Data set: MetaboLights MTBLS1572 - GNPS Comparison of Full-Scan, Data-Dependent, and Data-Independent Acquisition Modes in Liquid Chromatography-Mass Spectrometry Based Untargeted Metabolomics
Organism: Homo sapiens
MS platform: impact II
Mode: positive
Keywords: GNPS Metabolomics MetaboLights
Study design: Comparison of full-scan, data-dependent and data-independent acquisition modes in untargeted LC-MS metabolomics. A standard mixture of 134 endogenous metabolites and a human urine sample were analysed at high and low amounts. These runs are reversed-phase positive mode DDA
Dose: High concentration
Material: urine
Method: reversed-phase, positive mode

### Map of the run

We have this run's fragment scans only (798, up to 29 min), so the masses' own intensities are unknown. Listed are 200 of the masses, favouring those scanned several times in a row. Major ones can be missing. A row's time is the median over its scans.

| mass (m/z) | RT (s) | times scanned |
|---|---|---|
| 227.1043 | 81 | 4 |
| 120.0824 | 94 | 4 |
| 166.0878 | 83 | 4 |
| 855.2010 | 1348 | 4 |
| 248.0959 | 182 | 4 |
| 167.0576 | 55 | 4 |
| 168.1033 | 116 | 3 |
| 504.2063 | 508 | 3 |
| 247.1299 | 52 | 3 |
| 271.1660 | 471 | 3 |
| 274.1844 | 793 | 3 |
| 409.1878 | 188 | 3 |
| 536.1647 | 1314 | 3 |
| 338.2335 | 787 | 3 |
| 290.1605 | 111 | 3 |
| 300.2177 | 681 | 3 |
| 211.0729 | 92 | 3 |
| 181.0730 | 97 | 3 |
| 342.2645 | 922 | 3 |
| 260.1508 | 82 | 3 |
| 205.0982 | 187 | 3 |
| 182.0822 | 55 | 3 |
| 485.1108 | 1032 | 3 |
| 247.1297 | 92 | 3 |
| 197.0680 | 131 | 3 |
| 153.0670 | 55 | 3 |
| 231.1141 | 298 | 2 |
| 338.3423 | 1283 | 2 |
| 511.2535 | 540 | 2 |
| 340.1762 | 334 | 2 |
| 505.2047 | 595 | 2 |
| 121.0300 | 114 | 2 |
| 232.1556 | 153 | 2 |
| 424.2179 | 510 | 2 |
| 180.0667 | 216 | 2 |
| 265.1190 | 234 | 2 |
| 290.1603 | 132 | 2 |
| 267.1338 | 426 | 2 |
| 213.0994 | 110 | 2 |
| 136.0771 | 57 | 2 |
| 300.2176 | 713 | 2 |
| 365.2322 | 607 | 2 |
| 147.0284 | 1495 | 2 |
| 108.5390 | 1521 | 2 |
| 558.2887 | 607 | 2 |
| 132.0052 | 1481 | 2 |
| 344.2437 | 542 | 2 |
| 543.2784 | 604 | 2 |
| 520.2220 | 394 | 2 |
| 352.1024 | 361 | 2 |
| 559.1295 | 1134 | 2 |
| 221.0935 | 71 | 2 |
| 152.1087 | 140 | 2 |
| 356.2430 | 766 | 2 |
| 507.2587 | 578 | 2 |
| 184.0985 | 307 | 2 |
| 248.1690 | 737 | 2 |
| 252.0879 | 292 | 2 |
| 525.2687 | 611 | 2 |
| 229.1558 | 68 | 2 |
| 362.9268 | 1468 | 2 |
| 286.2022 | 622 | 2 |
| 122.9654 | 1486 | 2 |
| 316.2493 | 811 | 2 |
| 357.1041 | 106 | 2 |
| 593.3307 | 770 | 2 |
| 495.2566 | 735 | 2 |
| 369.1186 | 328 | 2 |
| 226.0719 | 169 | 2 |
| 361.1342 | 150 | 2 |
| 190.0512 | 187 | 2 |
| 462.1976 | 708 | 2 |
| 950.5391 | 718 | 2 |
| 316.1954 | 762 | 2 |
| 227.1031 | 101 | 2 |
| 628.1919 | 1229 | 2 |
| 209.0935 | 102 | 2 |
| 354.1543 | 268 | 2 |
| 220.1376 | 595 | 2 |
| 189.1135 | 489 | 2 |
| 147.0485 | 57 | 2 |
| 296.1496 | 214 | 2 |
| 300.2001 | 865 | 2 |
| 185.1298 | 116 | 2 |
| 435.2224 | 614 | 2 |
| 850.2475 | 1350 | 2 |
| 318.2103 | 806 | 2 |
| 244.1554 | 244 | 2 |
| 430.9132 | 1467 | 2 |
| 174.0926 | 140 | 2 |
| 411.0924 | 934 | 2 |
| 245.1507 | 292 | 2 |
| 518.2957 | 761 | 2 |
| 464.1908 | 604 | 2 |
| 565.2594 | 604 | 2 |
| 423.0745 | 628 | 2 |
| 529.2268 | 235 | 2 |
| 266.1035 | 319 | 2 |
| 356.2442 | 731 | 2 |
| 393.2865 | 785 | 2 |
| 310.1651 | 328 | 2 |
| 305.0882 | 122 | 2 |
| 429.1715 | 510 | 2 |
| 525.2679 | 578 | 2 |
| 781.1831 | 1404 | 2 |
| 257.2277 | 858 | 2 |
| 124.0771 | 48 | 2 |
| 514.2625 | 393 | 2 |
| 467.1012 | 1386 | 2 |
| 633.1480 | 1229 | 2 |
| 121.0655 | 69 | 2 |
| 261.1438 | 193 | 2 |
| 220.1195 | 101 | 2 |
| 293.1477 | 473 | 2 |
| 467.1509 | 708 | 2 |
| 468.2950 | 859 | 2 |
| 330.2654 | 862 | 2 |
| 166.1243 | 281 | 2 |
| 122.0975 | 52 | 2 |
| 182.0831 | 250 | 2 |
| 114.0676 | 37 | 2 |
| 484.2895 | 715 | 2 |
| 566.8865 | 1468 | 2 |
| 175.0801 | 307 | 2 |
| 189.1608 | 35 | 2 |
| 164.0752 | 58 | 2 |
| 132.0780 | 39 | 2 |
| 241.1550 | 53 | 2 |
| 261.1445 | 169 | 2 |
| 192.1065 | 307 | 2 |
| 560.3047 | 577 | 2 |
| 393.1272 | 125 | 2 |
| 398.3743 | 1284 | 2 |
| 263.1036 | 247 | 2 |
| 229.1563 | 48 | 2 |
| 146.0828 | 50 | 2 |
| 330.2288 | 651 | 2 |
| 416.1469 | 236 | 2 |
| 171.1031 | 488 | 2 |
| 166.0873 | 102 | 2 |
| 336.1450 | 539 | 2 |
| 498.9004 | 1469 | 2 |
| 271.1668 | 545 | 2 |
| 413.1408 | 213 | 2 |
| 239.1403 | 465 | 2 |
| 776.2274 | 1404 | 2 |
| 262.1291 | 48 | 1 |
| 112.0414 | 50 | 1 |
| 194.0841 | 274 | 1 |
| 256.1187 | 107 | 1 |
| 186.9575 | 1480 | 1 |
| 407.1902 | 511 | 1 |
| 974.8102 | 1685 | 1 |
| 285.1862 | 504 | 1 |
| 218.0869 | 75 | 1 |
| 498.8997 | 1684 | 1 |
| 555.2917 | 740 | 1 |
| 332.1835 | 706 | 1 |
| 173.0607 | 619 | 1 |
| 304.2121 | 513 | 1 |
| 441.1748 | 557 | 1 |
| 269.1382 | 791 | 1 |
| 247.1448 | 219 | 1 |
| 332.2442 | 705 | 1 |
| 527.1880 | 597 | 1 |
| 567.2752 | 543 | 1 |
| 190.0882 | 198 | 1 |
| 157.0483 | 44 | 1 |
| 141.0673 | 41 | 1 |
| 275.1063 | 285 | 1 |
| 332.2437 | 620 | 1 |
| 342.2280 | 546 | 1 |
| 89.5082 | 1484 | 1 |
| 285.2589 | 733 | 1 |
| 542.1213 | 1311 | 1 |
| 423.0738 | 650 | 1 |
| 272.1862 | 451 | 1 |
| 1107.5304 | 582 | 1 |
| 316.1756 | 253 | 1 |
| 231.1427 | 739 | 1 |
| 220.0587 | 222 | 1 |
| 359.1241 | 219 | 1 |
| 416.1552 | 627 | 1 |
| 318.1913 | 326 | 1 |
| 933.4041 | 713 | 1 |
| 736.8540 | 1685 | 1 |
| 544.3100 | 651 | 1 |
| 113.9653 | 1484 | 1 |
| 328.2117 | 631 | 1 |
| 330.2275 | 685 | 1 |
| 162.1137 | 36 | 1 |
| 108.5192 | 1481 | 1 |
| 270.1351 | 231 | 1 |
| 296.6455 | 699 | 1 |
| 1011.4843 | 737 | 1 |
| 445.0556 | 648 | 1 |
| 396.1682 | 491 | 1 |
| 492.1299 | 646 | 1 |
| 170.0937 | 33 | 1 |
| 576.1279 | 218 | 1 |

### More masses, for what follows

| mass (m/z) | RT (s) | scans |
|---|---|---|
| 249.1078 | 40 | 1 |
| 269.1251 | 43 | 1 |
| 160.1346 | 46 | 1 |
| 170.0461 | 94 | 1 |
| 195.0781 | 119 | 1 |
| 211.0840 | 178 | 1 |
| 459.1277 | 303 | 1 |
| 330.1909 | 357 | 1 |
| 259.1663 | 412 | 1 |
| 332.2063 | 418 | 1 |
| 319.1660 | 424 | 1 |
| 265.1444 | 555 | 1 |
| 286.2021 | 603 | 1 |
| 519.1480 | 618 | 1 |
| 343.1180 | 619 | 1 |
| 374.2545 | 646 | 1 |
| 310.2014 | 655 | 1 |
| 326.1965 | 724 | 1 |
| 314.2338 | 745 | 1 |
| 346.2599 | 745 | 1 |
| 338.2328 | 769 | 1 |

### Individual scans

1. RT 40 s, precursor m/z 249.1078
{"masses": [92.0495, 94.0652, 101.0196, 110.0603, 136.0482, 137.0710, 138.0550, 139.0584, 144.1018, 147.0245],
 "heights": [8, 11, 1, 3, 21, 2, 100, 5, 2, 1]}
[2M+Na]+ of C4H7N3O; best candidate, uncertain: Creatinine, CN1CC(=O)NC1=N. Another ion of the same compound would help confirm this. Estimated probability 0.54.
Peaks: 136.0482: C4H7N3NaO+

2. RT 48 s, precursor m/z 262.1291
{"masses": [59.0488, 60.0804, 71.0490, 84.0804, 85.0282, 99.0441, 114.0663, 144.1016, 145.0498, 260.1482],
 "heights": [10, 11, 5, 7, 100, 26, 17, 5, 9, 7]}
acylcarnitine; CAR 4:1;O2; C11H19NO6; [M+H]+.
Peaks: 59.0488: C3H7O+ | 60.0804: C3H10N+ | 71.0490: C4H7O+ | 84.0804: C5H10N+ | 85.0282: C4H5O2+ | 99.0441: C5H7O2+ | 144.1016: C7H14NO2+ | 145.0498: C6H9O4+

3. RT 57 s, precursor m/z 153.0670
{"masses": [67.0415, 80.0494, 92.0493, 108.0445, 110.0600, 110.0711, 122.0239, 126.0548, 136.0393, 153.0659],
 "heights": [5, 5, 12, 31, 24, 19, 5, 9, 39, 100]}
Tentative: N1-Methyl-2-pyridone-5-carboxamide (C7H8N2O2, [M+H]+), Cn1cc(C(=N)O)ccc1=O, or a close isomer. (Pyridines and derivatives).
Peaks: 80.0494: C5H6N+ (C2H3NO2 lost) | 92.0493: C6H6N+ (CH3NO2 lost) | 108.0445: C6H6NO+ (CH3NO lost) | 110.0600: C6H8NO+ (HNCO lost) | 122.0239: C6H4NO2+ (CH5N lost) | 136.0393: C7H6NO2+ (NH3 lost)

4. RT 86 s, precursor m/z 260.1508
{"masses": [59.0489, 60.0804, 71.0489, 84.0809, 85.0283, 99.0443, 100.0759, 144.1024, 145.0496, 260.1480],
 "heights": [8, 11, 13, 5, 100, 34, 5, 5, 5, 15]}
acylcarnitine; CAR 5:1;O; C12H21NO5; [M+H]+.
Peaks: 59.0489: C3H7O+ | 60.0804: C3H10N+ | 71.0489: C4H7O+ | 84.0809: C5H10N+ | 85.0283: C4H5O2+ | 99.0443: C5H7O2+ | 100.0759: C5H10NO+ | 144.1024: C7H14NO2+ | 145.0496: C6H9O4+ | 260.1480: precursor

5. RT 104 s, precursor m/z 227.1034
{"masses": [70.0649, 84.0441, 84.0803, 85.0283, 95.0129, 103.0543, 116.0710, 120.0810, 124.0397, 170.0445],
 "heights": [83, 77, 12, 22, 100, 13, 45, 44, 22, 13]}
Tentatively PyroGlu-Pro, O=C1CCC(C(=O)N2CCCC2C(=O)O)N1 or a related isomer (C10H14N2O4, [M+H]+). Estimated probability 0.51. Class: Carboxylic acids and derivatives.
Peaks: 70.0649: C4H8N+ | 84.0441: C4H6NO+ | 84.0803: C5H10N+ | 85.0283: C4H5O2+ | 95.0129: C5H3O2+ | 103.0543: C8H7+ | 116.0710: C5H10NO2+ | 120.0810: C8H10N+ | 124.0397: C6H6NO2+ | 170.0445: C7H8NO4+ (C3H7N lost)

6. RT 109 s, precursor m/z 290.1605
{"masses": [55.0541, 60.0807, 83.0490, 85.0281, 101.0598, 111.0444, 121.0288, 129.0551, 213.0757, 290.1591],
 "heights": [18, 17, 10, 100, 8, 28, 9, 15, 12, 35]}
CAR 6:1;O2, C13H23NO6, [M+H]+ (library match). The places of the oxygens and of any double bond are not determined. Class: acylcarnitine.
Peaks: 55.0541: C4H7+ | 60.0807: C3H10N+ | 83.0490: C5H7O+ | 85.0281: C4H5O2+ | 101.0598: C5H9O2+ | 111.0444: C6H7O2+ | 129.0551: C6H9O3+ | 213.0757: C10H13O5+ | 290.1591: precursor

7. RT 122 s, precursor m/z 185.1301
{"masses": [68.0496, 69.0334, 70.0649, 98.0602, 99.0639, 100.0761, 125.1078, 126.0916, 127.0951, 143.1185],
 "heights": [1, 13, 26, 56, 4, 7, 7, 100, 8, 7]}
[M+H]+ of C9H16N2O2, probably N-[3-(2-oxopyrrolidin-1-yl)propyl]acetamide, CC(=O)NCCCN1CCCC1=O. Estimated probability 0.78. Class: Pyrrolidines.
Chance of each structure for C9H16N2O2 [M+H]+: N-[3-(2-oxopyrrolidin-1-yl)propyl]acetamide, CC(=O)NCCCN1CCCC1=O, p=78% | something else, p=22%
Peaks: 69.0334: C4H5O+ | 70.0649: C4H8N+ pyrrolinium (proline/pyrrolidine immonium) | 98.0602: C5H8NO+ (C4H9NO lost) | 100.0761: C5H10NO+ (C4H7NO lost) | 125.1078: C7H13N2+ (C2H4O2 lost) | 126.0916: C7H12NO+ (piece *CCCN1CCCC1=O) | 143.1185: C7H15N2O+ (C2H2O lost)

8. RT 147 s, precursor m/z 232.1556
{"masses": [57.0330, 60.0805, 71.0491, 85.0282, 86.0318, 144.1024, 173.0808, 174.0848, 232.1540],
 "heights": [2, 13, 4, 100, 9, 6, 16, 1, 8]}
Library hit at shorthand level: CAR 4:0 | C11H21NO4 | [M+H]+. Branching and the place of the chain on the backbone are not determined. (acylcarnitine).
Peaks: 60.0805: C3H10N+ | 71.0491: C4H7O+ | 85.0282: C4H5O2+ | 144.1024: C7H14NO2+ (C4H8O2 lost) | 173.0808: C8H13O4+ (C3H9N lost) | 232.1540: precursor

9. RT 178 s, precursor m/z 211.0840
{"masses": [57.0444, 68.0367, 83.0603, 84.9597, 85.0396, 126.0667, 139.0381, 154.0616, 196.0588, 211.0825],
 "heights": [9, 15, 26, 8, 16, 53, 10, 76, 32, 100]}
Neutral formula C8H10N4O3 ([M+H]+); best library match 1,3,7-trimethyluric acid, SMILES Cn1c(=O)c2c([nH]c(=O)n2C)n(C)c1=O. (Imidazopyrimidines).
Peaks: 57.0444: C2H5N2+ | 83.0603: C4H7N2+ | 85.0396: C3H5N2O+ | 126.0667: C5H8N3O+ (C3H3NO2 lost) | 154.0616: C6H8N3O2+ (C2H3NO lost) | 211.0825: precursor

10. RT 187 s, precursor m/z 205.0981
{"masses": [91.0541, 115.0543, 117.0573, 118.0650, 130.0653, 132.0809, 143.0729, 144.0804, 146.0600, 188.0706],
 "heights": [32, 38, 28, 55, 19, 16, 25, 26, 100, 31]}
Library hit: Tryptophan; C11H12N2O2; [M+H]+; NC(Cc1c[nH]c2ccccc12)C(=O)O. Belongs to Indoles and derivatives.
Peaks: 91.0541: C7H7+ | 115.0543: C9H7+ (C2H6N2O2 lost) | 118.0650: C8H8N+ (piece *c1c[nH]c2ccccc12) | 130.0653: C9H8N+ indolylmethyl (quinolinium) | 132.0809: C9H10N+ (piece *Cc1c[nH]c2ccccc12) | 144.0804: C10H10N+ (CH3NO2 lost) | 146.0600: C9H8NO+ (C2H5NO lost) | 188.0706: C11H10NO2+ (NH3 lost)

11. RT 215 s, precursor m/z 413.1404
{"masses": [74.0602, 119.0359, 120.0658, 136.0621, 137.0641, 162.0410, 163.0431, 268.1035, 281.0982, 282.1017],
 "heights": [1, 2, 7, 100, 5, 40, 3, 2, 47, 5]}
C15H20N6O8, seen as [M+H]+. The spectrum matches N6-Threonylcarbamoyladenosine, CC(O)C(NC(=O)Nc1ncnc2c1ncn2C1OC(CO)C(O)C1O)C(=O)O (MSI level 2). Class: Nucleosides, nucleotides, and analogues / Purine nucleosides.
Peaks: 74.0602: C3H8NO+ | 119.0359: C5H3N4+ | 120.0658: C4H10NO3+ (piece *NC(C(=O)O)C(C)O)

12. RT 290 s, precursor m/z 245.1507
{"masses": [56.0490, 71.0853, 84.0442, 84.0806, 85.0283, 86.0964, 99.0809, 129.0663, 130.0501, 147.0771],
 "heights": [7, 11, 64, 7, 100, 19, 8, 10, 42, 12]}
[M+H]+ of C11H20N2O4; probably hexanoylglutamine, CCCCCC(=O)NC(CCC(N)=O)C(=O)O or a near isomer. Estimated probability 0.78. Class: Carboxylic acids and derivatives.
Chance of each structure for C11H20N2O4 [M+H]+: hexanoylglutamine, CCCCCC(=O)NC(CCC(N)=O)C(=O)O, p=42% | isocaproylglutamine, CC(C)CCC(=O)NC(CCC(N)=O)C(=O)O, p=3% | something else, p=55%
Peaks: 56.0490: C3H6N+ | 71.0853: C5H11+ | 84.0442: C4H6NO+ | 84.0806: C5H10N+ | 85.0283: C4H5O2+ | 86.0964: C5H12N+ | 99.0809: C6H11O+ | 129.0663: C5H9N2O2+ | 130.0501: C5H8NO3+ | 147.0771: C5H11N2O3+ (C6H10O lost)

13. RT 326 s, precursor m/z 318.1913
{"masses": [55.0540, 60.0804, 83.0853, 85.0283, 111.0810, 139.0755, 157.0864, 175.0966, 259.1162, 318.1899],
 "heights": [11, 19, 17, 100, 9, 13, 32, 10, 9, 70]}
Tentatively the lipid CAR 8:1;O2 (C15H27NO6, [M+H]+). Estimated probability 0.53.
Peaks: 55.0540: C4H7+ | 60.0804: C3H10N+ | 83.0853: C6H11+ | 85.0283: C4H5O2+ | 111.0810: C7H11O+ | 139.0755: C8H11O2+ | 157.0864: C8H13O3+ | 175.0966: C8H15O4+ | 259.1162: C12H19O6+ (C3H9N lost) | 318.1899: precursor

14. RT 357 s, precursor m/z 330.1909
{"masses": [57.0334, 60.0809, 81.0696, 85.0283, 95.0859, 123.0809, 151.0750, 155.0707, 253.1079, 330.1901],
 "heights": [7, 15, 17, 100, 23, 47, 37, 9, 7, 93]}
Fragments are those of a acylcarnitine. Mass fits CAR 9:2;O2, C16H27NO6, as [M+H]+.
Peaks: 57.0334: C3H5O+ | 60.0809: C3H10N+ | 81.0696: C6H9+ | 85.0283: C4H5O2+ | 95.0859: C7H11+ | 123.0809: C8H11O+ | 151.0750: C9H11O2+ | 155.0707: C8H11O3+ | 253.1079: C13H17O5+ | 330.1901: precursor

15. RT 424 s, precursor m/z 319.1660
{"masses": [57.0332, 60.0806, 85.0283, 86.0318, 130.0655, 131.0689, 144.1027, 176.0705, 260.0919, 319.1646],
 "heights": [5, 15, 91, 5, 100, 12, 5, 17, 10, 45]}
[M+H]+ of C17H22N2O4, probably C[N+](C)(C)CC(CC(=O)[O-])OC(=O)Cc1c[nH]c2ccccc12. Estimated probability 0.72.
Chance of each structure for C17H22N2O4 [M+H]+: C[N+](C)(C)CC(CC(=O)[O-])OC(=O)Cc1c[nH]c2ccccc12, p=72% | something else, p=28%
Peaks: 57.0332: C3H5O+ | 60.0806: C3H10N+ protonated trimethylamine | 85.0283: C4H5O2+ acylcarnitine marker | 130.0655: C9H8N+ indolylmethyl (quinolinium) | 144.1027: C7H14NO2+ (piece *C(CC(=O)[O-])C[N+](C)(C)C) | 176.0705: C10H10NO2+ (piece *OC(=O)Cc1c[nH]c2ccccc12) | 260.0919: C14H14NO4+ (C3H9N lost) | 319.1646: precursor

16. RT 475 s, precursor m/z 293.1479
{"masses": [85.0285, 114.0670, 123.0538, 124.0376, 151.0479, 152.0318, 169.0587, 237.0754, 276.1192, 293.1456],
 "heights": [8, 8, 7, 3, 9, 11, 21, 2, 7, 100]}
Tentatively the lipid FA 8:1 amide of glutamine (C13H22N2O4, [M+Na]+). Estimated probability 0.55.
Peaks: 85.0285: C4H5O2+ | 123.0538: C4H8N2NaO+ | 124.0376: C4H7NNaO2+ | 151.0479: C5H8N2NaO2+ | 152.0318: C5H7NNaO3+ | 169.0587: C5H10N2NaO3+ | 276.1192: C13H19NNaO4+ (NH3 lost) | 293.1456: precursor

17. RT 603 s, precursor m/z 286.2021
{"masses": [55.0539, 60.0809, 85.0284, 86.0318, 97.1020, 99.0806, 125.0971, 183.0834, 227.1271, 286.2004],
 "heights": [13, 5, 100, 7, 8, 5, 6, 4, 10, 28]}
acylcarnitine; CAR 8:1; C15H27NO4; [M+H]+.
Peaks: 55.0539: C4H7+ | 60.0809: C3H10N+ | 85.0284: C4H5O2+ | 97.1020: C7H13+ | 99.0806: C6H11O+ | 125.0971: C8H13O+ | 227.1271: C12H19O4+ (C3H9N lost) | 286.2004: precursor

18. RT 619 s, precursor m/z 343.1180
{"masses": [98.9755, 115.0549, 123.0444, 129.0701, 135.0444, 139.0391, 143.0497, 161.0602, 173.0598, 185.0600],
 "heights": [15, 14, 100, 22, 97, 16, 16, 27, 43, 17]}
[M+H]+ of C19H18O6; best candidate, uncertain: sesamin monocatechol, Oc1ccc(C2OCC3C(c4ccc5c(c4)OCO5)OCC23)cc1O. Estimated probability 0.67. Class: Furanoid lignans.
Chance of each structure for C19H18O6 [M+H]+: sesamin monocatechol, Oc1ccc(C2OCC3C(c4ccc5c(c4)OCO5)OCC23)cc1O, p=67% | something else, p=33%
Peaks: 115.0549: C9H7+ | 123.0444: C7H7O2+ | 129.0701: C10H9+ | 135.0444: C8H7O2+ | 139.0391: C7H7O3+ | 143.0497: C10H7O+ | 161.0602: C10H9O2+ | 173.0598: C11H9O2+ | 185.0600: C12H9O2+

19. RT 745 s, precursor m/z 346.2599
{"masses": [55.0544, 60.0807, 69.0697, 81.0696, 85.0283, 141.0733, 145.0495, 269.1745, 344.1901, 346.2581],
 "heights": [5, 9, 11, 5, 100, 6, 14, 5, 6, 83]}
acylcarnitine; CAR 11:0;O; C18H35NO5; [M+H]+. Only the carbons, unsaturation and extra oxygens of the chain are known.
Peaks: 55.0544: C4H7+ | 60.0807: C3H10N+ | 69.0697: C5H9+ | 81.0696: C6H9+ | 85.0283: C4H5O2+ | 145.0495: C6H9O4+ | 269.1745: C15H25O4+ | 346.2581: precursor

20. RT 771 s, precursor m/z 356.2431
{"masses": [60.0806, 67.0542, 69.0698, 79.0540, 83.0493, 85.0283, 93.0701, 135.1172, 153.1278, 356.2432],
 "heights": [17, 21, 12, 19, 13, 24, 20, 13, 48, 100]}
Fragments are those of a acylcarnitine. Mass fits CAR 12:2;O, C19H33NO5, as [M+H]+.
Peaks: 60.0806: C3H10N+ | 67.0542: C5H7+ | 69.0698: C5H9+ | 79.0540: C6H7+ | 83.0493: C5H7O+ | 85.0283: C4H5O2+ | 93.0701: C7H9+ | 135.1172: C10H15+ | 153.1278: C10H17O+ | 356.2432: precursor

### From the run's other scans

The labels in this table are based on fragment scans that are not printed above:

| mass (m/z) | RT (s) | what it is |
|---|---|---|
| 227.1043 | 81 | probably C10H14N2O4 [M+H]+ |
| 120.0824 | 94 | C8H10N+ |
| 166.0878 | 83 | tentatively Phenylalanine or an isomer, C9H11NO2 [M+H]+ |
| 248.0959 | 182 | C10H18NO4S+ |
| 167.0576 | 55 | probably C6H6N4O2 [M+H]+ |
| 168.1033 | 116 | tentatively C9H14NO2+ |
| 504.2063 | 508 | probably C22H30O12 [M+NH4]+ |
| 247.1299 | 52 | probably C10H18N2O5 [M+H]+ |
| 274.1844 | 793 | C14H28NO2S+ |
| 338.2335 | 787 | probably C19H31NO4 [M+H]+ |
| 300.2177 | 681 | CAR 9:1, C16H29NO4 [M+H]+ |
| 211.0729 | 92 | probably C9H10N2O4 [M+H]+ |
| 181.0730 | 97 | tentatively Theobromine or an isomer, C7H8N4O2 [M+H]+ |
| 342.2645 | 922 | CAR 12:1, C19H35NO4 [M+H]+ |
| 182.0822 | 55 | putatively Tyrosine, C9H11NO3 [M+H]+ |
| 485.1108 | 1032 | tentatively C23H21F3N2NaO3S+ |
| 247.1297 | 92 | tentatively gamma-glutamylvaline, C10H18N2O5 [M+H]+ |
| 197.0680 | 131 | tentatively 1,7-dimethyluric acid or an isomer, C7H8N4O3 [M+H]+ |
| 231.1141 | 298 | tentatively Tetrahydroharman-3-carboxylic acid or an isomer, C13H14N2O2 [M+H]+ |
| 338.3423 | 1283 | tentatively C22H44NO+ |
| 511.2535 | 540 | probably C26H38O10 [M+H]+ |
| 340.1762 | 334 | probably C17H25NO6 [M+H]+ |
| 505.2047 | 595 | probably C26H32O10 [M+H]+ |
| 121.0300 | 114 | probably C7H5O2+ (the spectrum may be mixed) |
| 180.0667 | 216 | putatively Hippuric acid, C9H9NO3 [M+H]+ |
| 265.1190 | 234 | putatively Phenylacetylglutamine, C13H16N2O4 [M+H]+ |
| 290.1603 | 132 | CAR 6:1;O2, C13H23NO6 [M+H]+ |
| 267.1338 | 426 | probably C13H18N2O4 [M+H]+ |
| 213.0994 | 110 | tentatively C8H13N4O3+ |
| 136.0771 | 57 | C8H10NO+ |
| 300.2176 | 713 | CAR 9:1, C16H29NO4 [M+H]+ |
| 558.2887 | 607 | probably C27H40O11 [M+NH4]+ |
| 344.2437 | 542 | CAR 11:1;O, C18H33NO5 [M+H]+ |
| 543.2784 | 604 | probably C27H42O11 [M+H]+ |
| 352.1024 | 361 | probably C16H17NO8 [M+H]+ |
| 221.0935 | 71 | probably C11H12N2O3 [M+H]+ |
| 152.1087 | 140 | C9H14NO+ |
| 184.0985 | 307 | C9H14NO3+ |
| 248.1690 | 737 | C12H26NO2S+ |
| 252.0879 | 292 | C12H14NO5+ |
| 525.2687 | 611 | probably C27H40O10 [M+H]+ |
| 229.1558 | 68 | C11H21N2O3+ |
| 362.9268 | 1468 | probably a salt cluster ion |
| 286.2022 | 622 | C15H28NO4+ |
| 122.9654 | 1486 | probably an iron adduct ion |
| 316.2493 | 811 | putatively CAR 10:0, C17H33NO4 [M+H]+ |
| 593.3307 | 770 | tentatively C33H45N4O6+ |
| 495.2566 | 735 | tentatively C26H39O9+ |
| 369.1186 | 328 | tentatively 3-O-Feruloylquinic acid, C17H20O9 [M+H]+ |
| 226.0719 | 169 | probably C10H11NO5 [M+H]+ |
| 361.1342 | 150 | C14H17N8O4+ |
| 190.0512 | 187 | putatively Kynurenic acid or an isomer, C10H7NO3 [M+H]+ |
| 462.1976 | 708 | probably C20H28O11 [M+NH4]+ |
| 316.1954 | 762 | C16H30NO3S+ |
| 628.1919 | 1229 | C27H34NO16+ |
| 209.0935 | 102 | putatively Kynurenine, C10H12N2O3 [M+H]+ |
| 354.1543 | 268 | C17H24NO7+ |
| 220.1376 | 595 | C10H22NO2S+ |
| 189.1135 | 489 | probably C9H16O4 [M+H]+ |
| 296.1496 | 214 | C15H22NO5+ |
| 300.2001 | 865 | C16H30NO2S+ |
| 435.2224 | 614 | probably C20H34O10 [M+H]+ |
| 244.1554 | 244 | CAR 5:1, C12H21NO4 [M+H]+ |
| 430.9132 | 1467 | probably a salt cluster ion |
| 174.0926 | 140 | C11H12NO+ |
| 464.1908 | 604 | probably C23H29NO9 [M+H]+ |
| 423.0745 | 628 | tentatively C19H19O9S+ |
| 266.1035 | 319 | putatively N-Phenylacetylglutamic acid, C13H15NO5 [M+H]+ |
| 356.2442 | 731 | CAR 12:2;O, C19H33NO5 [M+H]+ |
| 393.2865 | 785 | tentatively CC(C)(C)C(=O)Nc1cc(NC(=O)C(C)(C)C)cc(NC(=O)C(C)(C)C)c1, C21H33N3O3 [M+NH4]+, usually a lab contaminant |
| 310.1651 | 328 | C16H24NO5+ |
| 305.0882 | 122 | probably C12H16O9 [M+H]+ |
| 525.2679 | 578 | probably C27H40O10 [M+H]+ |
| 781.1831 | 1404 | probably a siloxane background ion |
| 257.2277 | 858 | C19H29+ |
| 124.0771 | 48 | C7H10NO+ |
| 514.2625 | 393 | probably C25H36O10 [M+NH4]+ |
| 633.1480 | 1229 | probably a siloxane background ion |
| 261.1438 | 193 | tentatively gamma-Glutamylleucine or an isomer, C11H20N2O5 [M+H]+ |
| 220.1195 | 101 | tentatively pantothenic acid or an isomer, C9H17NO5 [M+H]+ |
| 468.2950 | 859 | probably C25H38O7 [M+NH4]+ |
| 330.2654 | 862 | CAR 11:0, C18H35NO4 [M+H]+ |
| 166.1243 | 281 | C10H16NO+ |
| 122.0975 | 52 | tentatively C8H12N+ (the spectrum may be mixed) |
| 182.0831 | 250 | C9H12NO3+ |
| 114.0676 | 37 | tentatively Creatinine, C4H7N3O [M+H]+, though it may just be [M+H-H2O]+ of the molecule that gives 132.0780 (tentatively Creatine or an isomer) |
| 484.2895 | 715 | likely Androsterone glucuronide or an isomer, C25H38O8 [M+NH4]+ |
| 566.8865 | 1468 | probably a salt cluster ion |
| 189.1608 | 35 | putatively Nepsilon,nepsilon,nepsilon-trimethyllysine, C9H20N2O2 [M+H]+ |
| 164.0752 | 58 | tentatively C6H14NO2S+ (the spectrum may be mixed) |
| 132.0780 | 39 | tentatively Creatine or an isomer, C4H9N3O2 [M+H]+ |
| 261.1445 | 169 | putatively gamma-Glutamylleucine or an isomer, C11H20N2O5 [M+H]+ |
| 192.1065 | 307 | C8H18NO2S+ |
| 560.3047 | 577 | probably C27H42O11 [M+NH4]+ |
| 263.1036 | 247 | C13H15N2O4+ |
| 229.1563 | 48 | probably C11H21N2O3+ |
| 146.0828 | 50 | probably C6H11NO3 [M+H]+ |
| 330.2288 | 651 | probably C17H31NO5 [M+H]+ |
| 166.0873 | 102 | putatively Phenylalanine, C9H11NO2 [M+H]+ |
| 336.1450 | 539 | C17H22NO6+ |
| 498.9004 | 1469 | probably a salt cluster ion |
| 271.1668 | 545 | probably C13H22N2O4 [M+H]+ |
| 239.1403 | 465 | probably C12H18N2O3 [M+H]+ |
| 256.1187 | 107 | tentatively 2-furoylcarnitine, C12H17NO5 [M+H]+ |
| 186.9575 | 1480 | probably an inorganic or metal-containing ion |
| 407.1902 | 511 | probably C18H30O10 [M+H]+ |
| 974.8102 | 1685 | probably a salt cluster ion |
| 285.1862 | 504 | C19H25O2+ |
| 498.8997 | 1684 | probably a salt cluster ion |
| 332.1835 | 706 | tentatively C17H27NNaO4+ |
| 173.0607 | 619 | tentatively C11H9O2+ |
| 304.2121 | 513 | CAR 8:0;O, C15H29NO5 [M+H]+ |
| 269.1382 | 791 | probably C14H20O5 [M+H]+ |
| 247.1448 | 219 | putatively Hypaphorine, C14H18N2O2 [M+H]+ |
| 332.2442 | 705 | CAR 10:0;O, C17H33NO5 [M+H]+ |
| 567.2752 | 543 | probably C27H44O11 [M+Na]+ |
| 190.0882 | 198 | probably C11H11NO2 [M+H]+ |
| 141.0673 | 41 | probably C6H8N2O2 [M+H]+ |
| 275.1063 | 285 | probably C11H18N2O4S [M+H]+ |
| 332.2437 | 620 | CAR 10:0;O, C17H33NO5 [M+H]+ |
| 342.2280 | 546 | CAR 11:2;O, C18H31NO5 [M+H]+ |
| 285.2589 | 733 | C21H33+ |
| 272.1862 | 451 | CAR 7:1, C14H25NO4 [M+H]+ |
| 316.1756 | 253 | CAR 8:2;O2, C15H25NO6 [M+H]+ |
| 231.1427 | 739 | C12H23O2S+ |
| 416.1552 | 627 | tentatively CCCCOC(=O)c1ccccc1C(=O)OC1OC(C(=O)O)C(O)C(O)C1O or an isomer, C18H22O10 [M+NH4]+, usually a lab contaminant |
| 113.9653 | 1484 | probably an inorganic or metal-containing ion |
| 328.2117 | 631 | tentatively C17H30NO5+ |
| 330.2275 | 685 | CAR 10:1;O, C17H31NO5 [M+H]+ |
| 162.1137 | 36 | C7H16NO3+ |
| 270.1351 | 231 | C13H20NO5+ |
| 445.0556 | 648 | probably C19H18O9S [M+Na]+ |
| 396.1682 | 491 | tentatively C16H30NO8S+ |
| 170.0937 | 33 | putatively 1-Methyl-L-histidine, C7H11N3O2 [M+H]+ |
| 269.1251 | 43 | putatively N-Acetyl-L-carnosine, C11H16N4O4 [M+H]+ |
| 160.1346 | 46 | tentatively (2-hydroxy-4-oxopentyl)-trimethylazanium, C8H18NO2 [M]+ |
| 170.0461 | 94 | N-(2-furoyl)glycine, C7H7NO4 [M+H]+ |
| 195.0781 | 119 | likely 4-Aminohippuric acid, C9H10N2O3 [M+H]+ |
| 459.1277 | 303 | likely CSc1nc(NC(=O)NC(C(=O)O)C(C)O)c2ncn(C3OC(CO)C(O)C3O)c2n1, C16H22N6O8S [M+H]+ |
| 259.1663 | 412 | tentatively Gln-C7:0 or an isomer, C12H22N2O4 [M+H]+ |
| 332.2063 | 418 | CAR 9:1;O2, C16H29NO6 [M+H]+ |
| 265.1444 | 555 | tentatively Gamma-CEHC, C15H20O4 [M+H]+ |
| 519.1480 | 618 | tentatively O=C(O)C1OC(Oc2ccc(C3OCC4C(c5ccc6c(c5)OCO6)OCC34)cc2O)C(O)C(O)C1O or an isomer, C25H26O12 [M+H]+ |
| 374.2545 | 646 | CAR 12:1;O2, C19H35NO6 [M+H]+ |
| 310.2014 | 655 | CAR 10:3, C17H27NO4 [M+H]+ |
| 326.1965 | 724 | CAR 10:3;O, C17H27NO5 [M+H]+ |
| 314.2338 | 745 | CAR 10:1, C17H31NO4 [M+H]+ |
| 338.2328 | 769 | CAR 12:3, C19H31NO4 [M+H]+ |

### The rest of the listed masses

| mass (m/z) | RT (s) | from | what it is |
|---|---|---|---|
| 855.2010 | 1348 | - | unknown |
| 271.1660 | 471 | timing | probably [M+H]+ of the molecule that gives 293.1477 (tentatively FA 8:1 amide of glutamine) |
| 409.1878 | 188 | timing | probably [2M+H]+ of the molecule that gives 205.0982 (putatively Tryptophan) |
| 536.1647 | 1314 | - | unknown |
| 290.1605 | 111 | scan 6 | putatively CAR 6:1;O2, C13H23NO6 [M+H]+ |
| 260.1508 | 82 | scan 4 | CAR 5:1;O, C12H21NO5 [M+H]+ |
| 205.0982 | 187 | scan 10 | putatively Tryptophan, C11H12N2O2 [M+H]+ |
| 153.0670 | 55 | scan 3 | tentatively N1-Methyl-2-pyridone-5-carboxamide or an isomer, C7H8N2O2 [M+H]+ |
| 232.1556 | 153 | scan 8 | putatively CAR 4:0, C11H21NO4 [M+H]+ |
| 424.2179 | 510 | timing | probably [M+NH4]+ of the molecule that gives 407.1902 (C18H30O10) |
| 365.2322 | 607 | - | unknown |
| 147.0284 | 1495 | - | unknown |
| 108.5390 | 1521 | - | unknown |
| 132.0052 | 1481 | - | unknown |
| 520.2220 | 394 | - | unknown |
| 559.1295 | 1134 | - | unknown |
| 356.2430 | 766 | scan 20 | CAR 12:2;O, C19H33NO5 [M+H]+ |
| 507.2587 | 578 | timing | probably [M+H-H2O]+ of the molecule that gives 525.2679 (C27H40O10) |
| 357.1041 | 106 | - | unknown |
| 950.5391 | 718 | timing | probably [2M+NH4]+ of the molecule that gives 484.2895 (likely Androsterone glucuronide or an isomer) |
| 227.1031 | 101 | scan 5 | tentatively PyroGlu-Pro or an isomer, C10H14N2O4 [M+H]+ |
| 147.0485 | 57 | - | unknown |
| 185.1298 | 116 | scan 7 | likely N-[3-(2-oxopyrrolidin-1-yl)propyl]acetamide, C9H16N2O2 [M+H]+ |
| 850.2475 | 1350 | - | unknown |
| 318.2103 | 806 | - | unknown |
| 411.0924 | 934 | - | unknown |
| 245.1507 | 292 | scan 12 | likely hexanoylglutamine or an isomer, C11H20N2O4 [M+H]+ |
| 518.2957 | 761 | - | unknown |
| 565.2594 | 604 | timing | probably [M+Na]+ of the molecule that gives 543.2784 (C27H42O11) |
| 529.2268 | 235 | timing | probably [2M+H]+ of the molecule that gives 265.1190 (putatively Phenylacetylglutamine) |
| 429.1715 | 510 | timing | probably [M+Na]+ of the molecule that gives 407.1902 (C18H30O10) |
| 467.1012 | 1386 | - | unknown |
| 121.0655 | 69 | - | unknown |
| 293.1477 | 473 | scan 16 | tentatively FA 8:1 amide of glutamine, C13H22N2O4 [M+Na]+ |
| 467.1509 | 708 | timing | probably [M+Na]+ of the molecule that gives 462.1976 (C20H28O11) |
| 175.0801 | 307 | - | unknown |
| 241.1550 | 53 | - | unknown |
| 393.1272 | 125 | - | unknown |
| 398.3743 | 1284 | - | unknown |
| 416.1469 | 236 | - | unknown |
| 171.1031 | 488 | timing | probably [M+H-H2O]+ of the molecule that gives 189.1135 (C9H16O4) |
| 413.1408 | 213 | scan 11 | putatively N6-Threonylcarbamoyladenosine, C15H20N6O8 [M+H]+ |
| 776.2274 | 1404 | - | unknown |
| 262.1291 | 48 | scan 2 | CAR 4:1;O2, C11H19NO6 [M+H]+ |
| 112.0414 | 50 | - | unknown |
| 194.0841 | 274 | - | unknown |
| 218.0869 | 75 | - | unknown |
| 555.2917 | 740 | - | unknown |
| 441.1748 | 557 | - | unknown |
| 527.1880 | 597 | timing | probably [M+Na]+ of the molecule that gives 505.2047 (C26H32O10) |
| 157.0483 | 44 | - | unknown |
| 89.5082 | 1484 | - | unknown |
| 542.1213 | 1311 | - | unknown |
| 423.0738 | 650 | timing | probably [M+H]+ of the molecule that gives 445.0556 (C19H18O9S) |
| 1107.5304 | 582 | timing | probably [2M+Na]+ of the molecule that gives 560.3047 (C27H42O11) |
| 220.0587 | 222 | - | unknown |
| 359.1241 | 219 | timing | probably [2M+H]+ of the molecule that gives 180.0667 (putatively Hippuric acid) |
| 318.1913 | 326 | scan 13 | tentatively CAR 8:1;O2, C15H27NO6 [M+H]+ |
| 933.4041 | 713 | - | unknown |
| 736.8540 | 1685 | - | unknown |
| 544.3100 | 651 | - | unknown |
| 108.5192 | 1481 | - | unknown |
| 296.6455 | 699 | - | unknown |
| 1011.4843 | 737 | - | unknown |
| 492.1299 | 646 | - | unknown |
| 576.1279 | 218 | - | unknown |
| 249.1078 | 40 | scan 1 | tentatively Creatinine, C4H7N3O [2M+Na]+ |
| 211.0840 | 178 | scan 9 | putatively 1,3,7-trimethyluric acid, C8H10N4O3 [M+H]+ |
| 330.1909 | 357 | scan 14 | CAR 9:2;O2, C16H27NO6 [M+H]+ |
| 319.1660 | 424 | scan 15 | likely C[N+](C)(C)CC(CC(=O)[O-])OC(=O)Cc1c[nH]c2ccccc12, C17H22N2O4 [M+H]+ |
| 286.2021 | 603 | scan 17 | CAR 8:1, C15H27NO4 [M+H]+ |
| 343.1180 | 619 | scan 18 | tentatively sesamin monocatechol, C19H18O6 [M+H]+ |
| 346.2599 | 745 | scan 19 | CAR 11:0;O, C18H35NO5 [M+H]+ |

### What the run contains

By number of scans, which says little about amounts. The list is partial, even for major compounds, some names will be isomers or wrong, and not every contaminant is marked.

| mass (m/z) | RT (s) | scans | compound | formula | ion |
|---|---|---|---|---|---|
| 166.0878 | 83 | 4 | tentatively Phenylalanine or an isomer | C9H11NO2 | [M+H]+ |
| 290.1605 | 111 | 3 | putatively CAR 6:1;O2 | C13H23NO6 | [M+H]+ |
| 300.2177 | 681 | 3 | CAR 9:1 | C16H29NO4 | [M+H]+ |
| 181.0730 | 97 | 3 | tentatively Theobromine or an isomer | C7H8N4O2 | [M+H]+ |
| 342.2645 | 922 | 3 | CAR 12:1 | C19H35NO4 | [M+H]+ |
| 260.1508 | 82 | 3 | CAR 5:1;O | C12H21NO5 | [M+H]+ |
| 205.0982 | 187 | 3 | putatively Tryptophan | C11H12N2O2 | [M+H]+ |
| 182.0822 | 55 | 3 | putatively Tyrosine | C9H11NO3 | [M+H]+ |
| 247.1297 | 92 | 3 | tentatively gamma-glutamylvaline | C10H18N2O5 | [M+H]+ |
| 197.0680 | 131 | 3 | tentatively 1,7-dimethyluric acid or an isomer | C7H8N4O3 | [M+H]+ |
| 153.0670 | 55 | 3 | tentatively N1-Methyl-2-pyridone-5-carboxamide or an isomer | C7H8N2O2 | [M+H]+ |
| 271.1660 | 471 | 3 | tentatively FA 8:1 amide of glutamine | C13H22N2O4 | probably [M+H]+ |
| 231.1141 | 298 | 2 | tentatively Tetrahydroharman-3-carboxylic acid or an isomer | C13H14N2O2 | [M+H]+ |
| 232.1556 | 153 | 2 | putatively CAR 4:0 | C11H21NO4 | [M+H]+ |
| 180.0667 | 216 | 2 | putatively Hippuric acid | C9H9NO3 | [M+H]+ |
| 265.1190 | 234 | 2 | putatively Phenylacetylglutamine | C13H16N2O4 | [M+H]+ |
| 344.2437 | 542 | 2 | CAR 11:1;O | C18H33NO5 | [M+H]+ |
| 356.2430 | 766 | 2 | CAR 12:2;O | C19H33NO5 | [M+H]+ |
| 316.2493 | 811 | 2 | putatively CAR 10:0 | C17H33NO4 | [M+H]+ |
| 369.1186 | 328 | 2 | tentatively 3-O-Feruloylquinic acid | C17H20O9 | [M+H]+ |
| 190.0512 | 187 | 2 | putatively Kynurenic acid or an isomer | C10H7NO3 | [M+H]+ |
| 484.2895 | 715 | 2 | likely Androsterone glucuronide or an isomer | C25H38O8 | [M+NH4]+ |
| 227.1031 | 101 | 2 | tentatively PyroGlu-Pro or an isomer | C10H14N2O4 | [M+H]+ |
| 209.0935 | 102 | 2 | putatively Kynurenine | C10H12N2O3 | [M+H]+ |
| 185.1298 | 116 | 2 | likely N-[3-(2-oxopyrrolidin-1-yl)propyl]acetamide | C9H16N2O2 | [M+H]+ |
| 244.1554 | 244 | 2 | CAR 5:1 | C12H21NO4 | [M+H]+ |
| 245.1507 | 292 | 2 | likely hexanoylglutamine or an isomer | C11H20N2O4 | [M+H]+ |
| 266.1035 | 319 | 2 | putatively N-Phenylacetylglutamic acid | C13H15NO5 | [M+H]+ |
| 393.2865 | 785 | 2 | tentatively CC(C)(C)C(=O)Nc1cc(NC(=O)C(C)(C)C)cc(NC(=O)C(C)(C)C)c1, usually a lab contaminant | C21H33N3O3 | [M+NH4]+ |
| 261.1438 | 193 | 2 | tentatively gamma-Glutamylleucine or an isomer | C11H20N2O5 | [M+H]+ |
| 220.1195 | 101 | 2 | tentatively pantothenic acid or an isomer | C9H17NO5 | [M+H]+ |
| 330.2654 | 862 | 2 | CAR 11:0 | C18H35NO4 | [M+H]+ |
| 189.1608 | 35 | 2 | putatively Nepsilon,nepsilon,nepsilon-trimethyllysine | C9H20N2O2 | [M+H]+ |
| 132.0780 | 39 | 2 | tentatively Creatine or an isomer | C4H9N3O2 | [M+H]+ |
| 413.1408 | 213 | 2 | putatively N6-Threonylcarbamoyladenosine | C15H20N6O8 | [M+H]+ |
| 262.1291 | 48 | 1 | CAR 4:1;O2 | C11H19NO6 | [M+H]+ |
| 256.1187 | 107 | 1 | tentatively 2-furoylcarnitine | C12H17NO5 | [M+H]+ |
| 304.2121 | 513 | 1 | CAR 8:0;O | C15H29NO5 | [M+H]+ |
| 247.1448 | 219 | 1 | putatively Hypaphorine | C14H18N2O2 | [M+H]+ |
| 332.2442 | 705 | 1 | CAR 10:0;O | C17H33NO5 | [M+H]+ |
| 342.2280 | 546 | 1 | CAR 11:2;O | C18H31NO5 | [M+H]+ |
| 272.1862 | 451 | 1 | CAR 7:1 | C14H25NO4 | [M+H]+ |
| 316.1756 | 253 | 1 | CAR 8:2;O2 | C15H25NO6 | [M+H]+ |
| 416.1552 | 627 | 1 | tentatively CCCCOC(=O)c1ccccc1C(=O)OC1OC(C(=O)O)C(O)C(O)C1O or an isomer, usually a lab contaminant | C18H22O10 | [M+NH4]+ |
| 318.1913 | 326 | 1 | tentatively CAR 8:1;O2 | C15H27NO6 | [M+H]+ |
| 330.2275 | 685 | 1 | CAR 10:1;O | C17H31NO5 | [M+H]+ |
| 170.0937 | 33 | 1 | putatively 1-Methyl-L-histidine | C7H11N3O2 | [M+H]+ |
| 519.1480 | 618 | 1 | tentatively O=C(O)C1OC(Oc2ccc(C3OCC4C(c5ccc6c(c5)OCO6)OCC34)cc2O)C(O)C(O)C1O or an isomer | C25H26O12 | [M+H]+ |
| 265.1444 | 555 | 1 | tentatively Gamma-CEHC | C15H20O4 | [M+H]+ |
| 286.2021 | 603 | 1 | CAR 8:1 | C15H27NO4 | [M+H]+ |
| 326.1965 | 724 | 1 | CAR 10:3;O | C17H27NO5 | [M+H]+ |
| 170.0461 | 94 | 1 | N-(2-furoyl)glycine | C7H7NO4 | [M+H]+ |
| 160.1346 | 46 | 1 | tentatively (2-hydroxy-4-oxopentyl)-trimethylazanium | C8H18NO2 | [M]+ |
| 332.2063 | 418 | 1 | CAR 9:1;O2 | C16H29NO6 | [M+H]+ |
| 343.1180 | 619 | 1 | tentatively sesamin monocatechol | C19H18O6 | [M+H]+ |
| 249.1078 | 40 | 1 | tentatively Creatinine | C4H7N3O | [2M+Na]+ |
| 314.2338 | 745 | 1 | CAR 10:1 | C17H31NO4 | [M+H]+ |
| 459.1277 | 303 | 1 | likely CSc1nc(NC(=O)NC(C(=O)O)C(C)O)c2ncn(C3OC(CO)C(O)C3O)c2n1 | C16H22N6O8S | [M+H]+ |
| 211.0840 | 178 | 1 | putatively 1,3,7-trimethyluric acid | C8H10N4O3 | [M+H]+ |
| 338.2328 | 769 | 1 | CAR 12:3 | C19H31NO4 | [M+H]+ |
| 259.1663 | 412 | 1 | tentatively Gln-C7:0 or an isomer | C12H22N2O4 | [M+H]+ |
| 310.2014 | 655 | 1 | CAR 10:3 | C17H27NO4 | [M+H]+ |
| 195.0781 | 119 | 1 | likely 4-Aminohippuric acid | C9H10N2O3 | [M+H]+ |
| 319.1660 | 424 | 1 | likely C[N+](C)(C)CC(CC(=O)[O-])OC(=O)Cc1c[nH]c2ccccc12 | C17H22N2O4 | [M+H]+ |
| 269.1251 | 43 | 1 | putatively N-Acetyl-L-carnosine | C11H16N4O4 | [M+H]+ |
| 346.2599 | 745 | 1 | CAR 11:0;O | C18H35NO5 | [M+H]+ |
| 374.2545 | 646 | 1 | CAR 12:1;O2 | C19H35NO6 | [M+H]+ |
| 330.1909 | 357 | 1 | CAR 9:2;O2 | C16H27NO6 | [M+H]+ |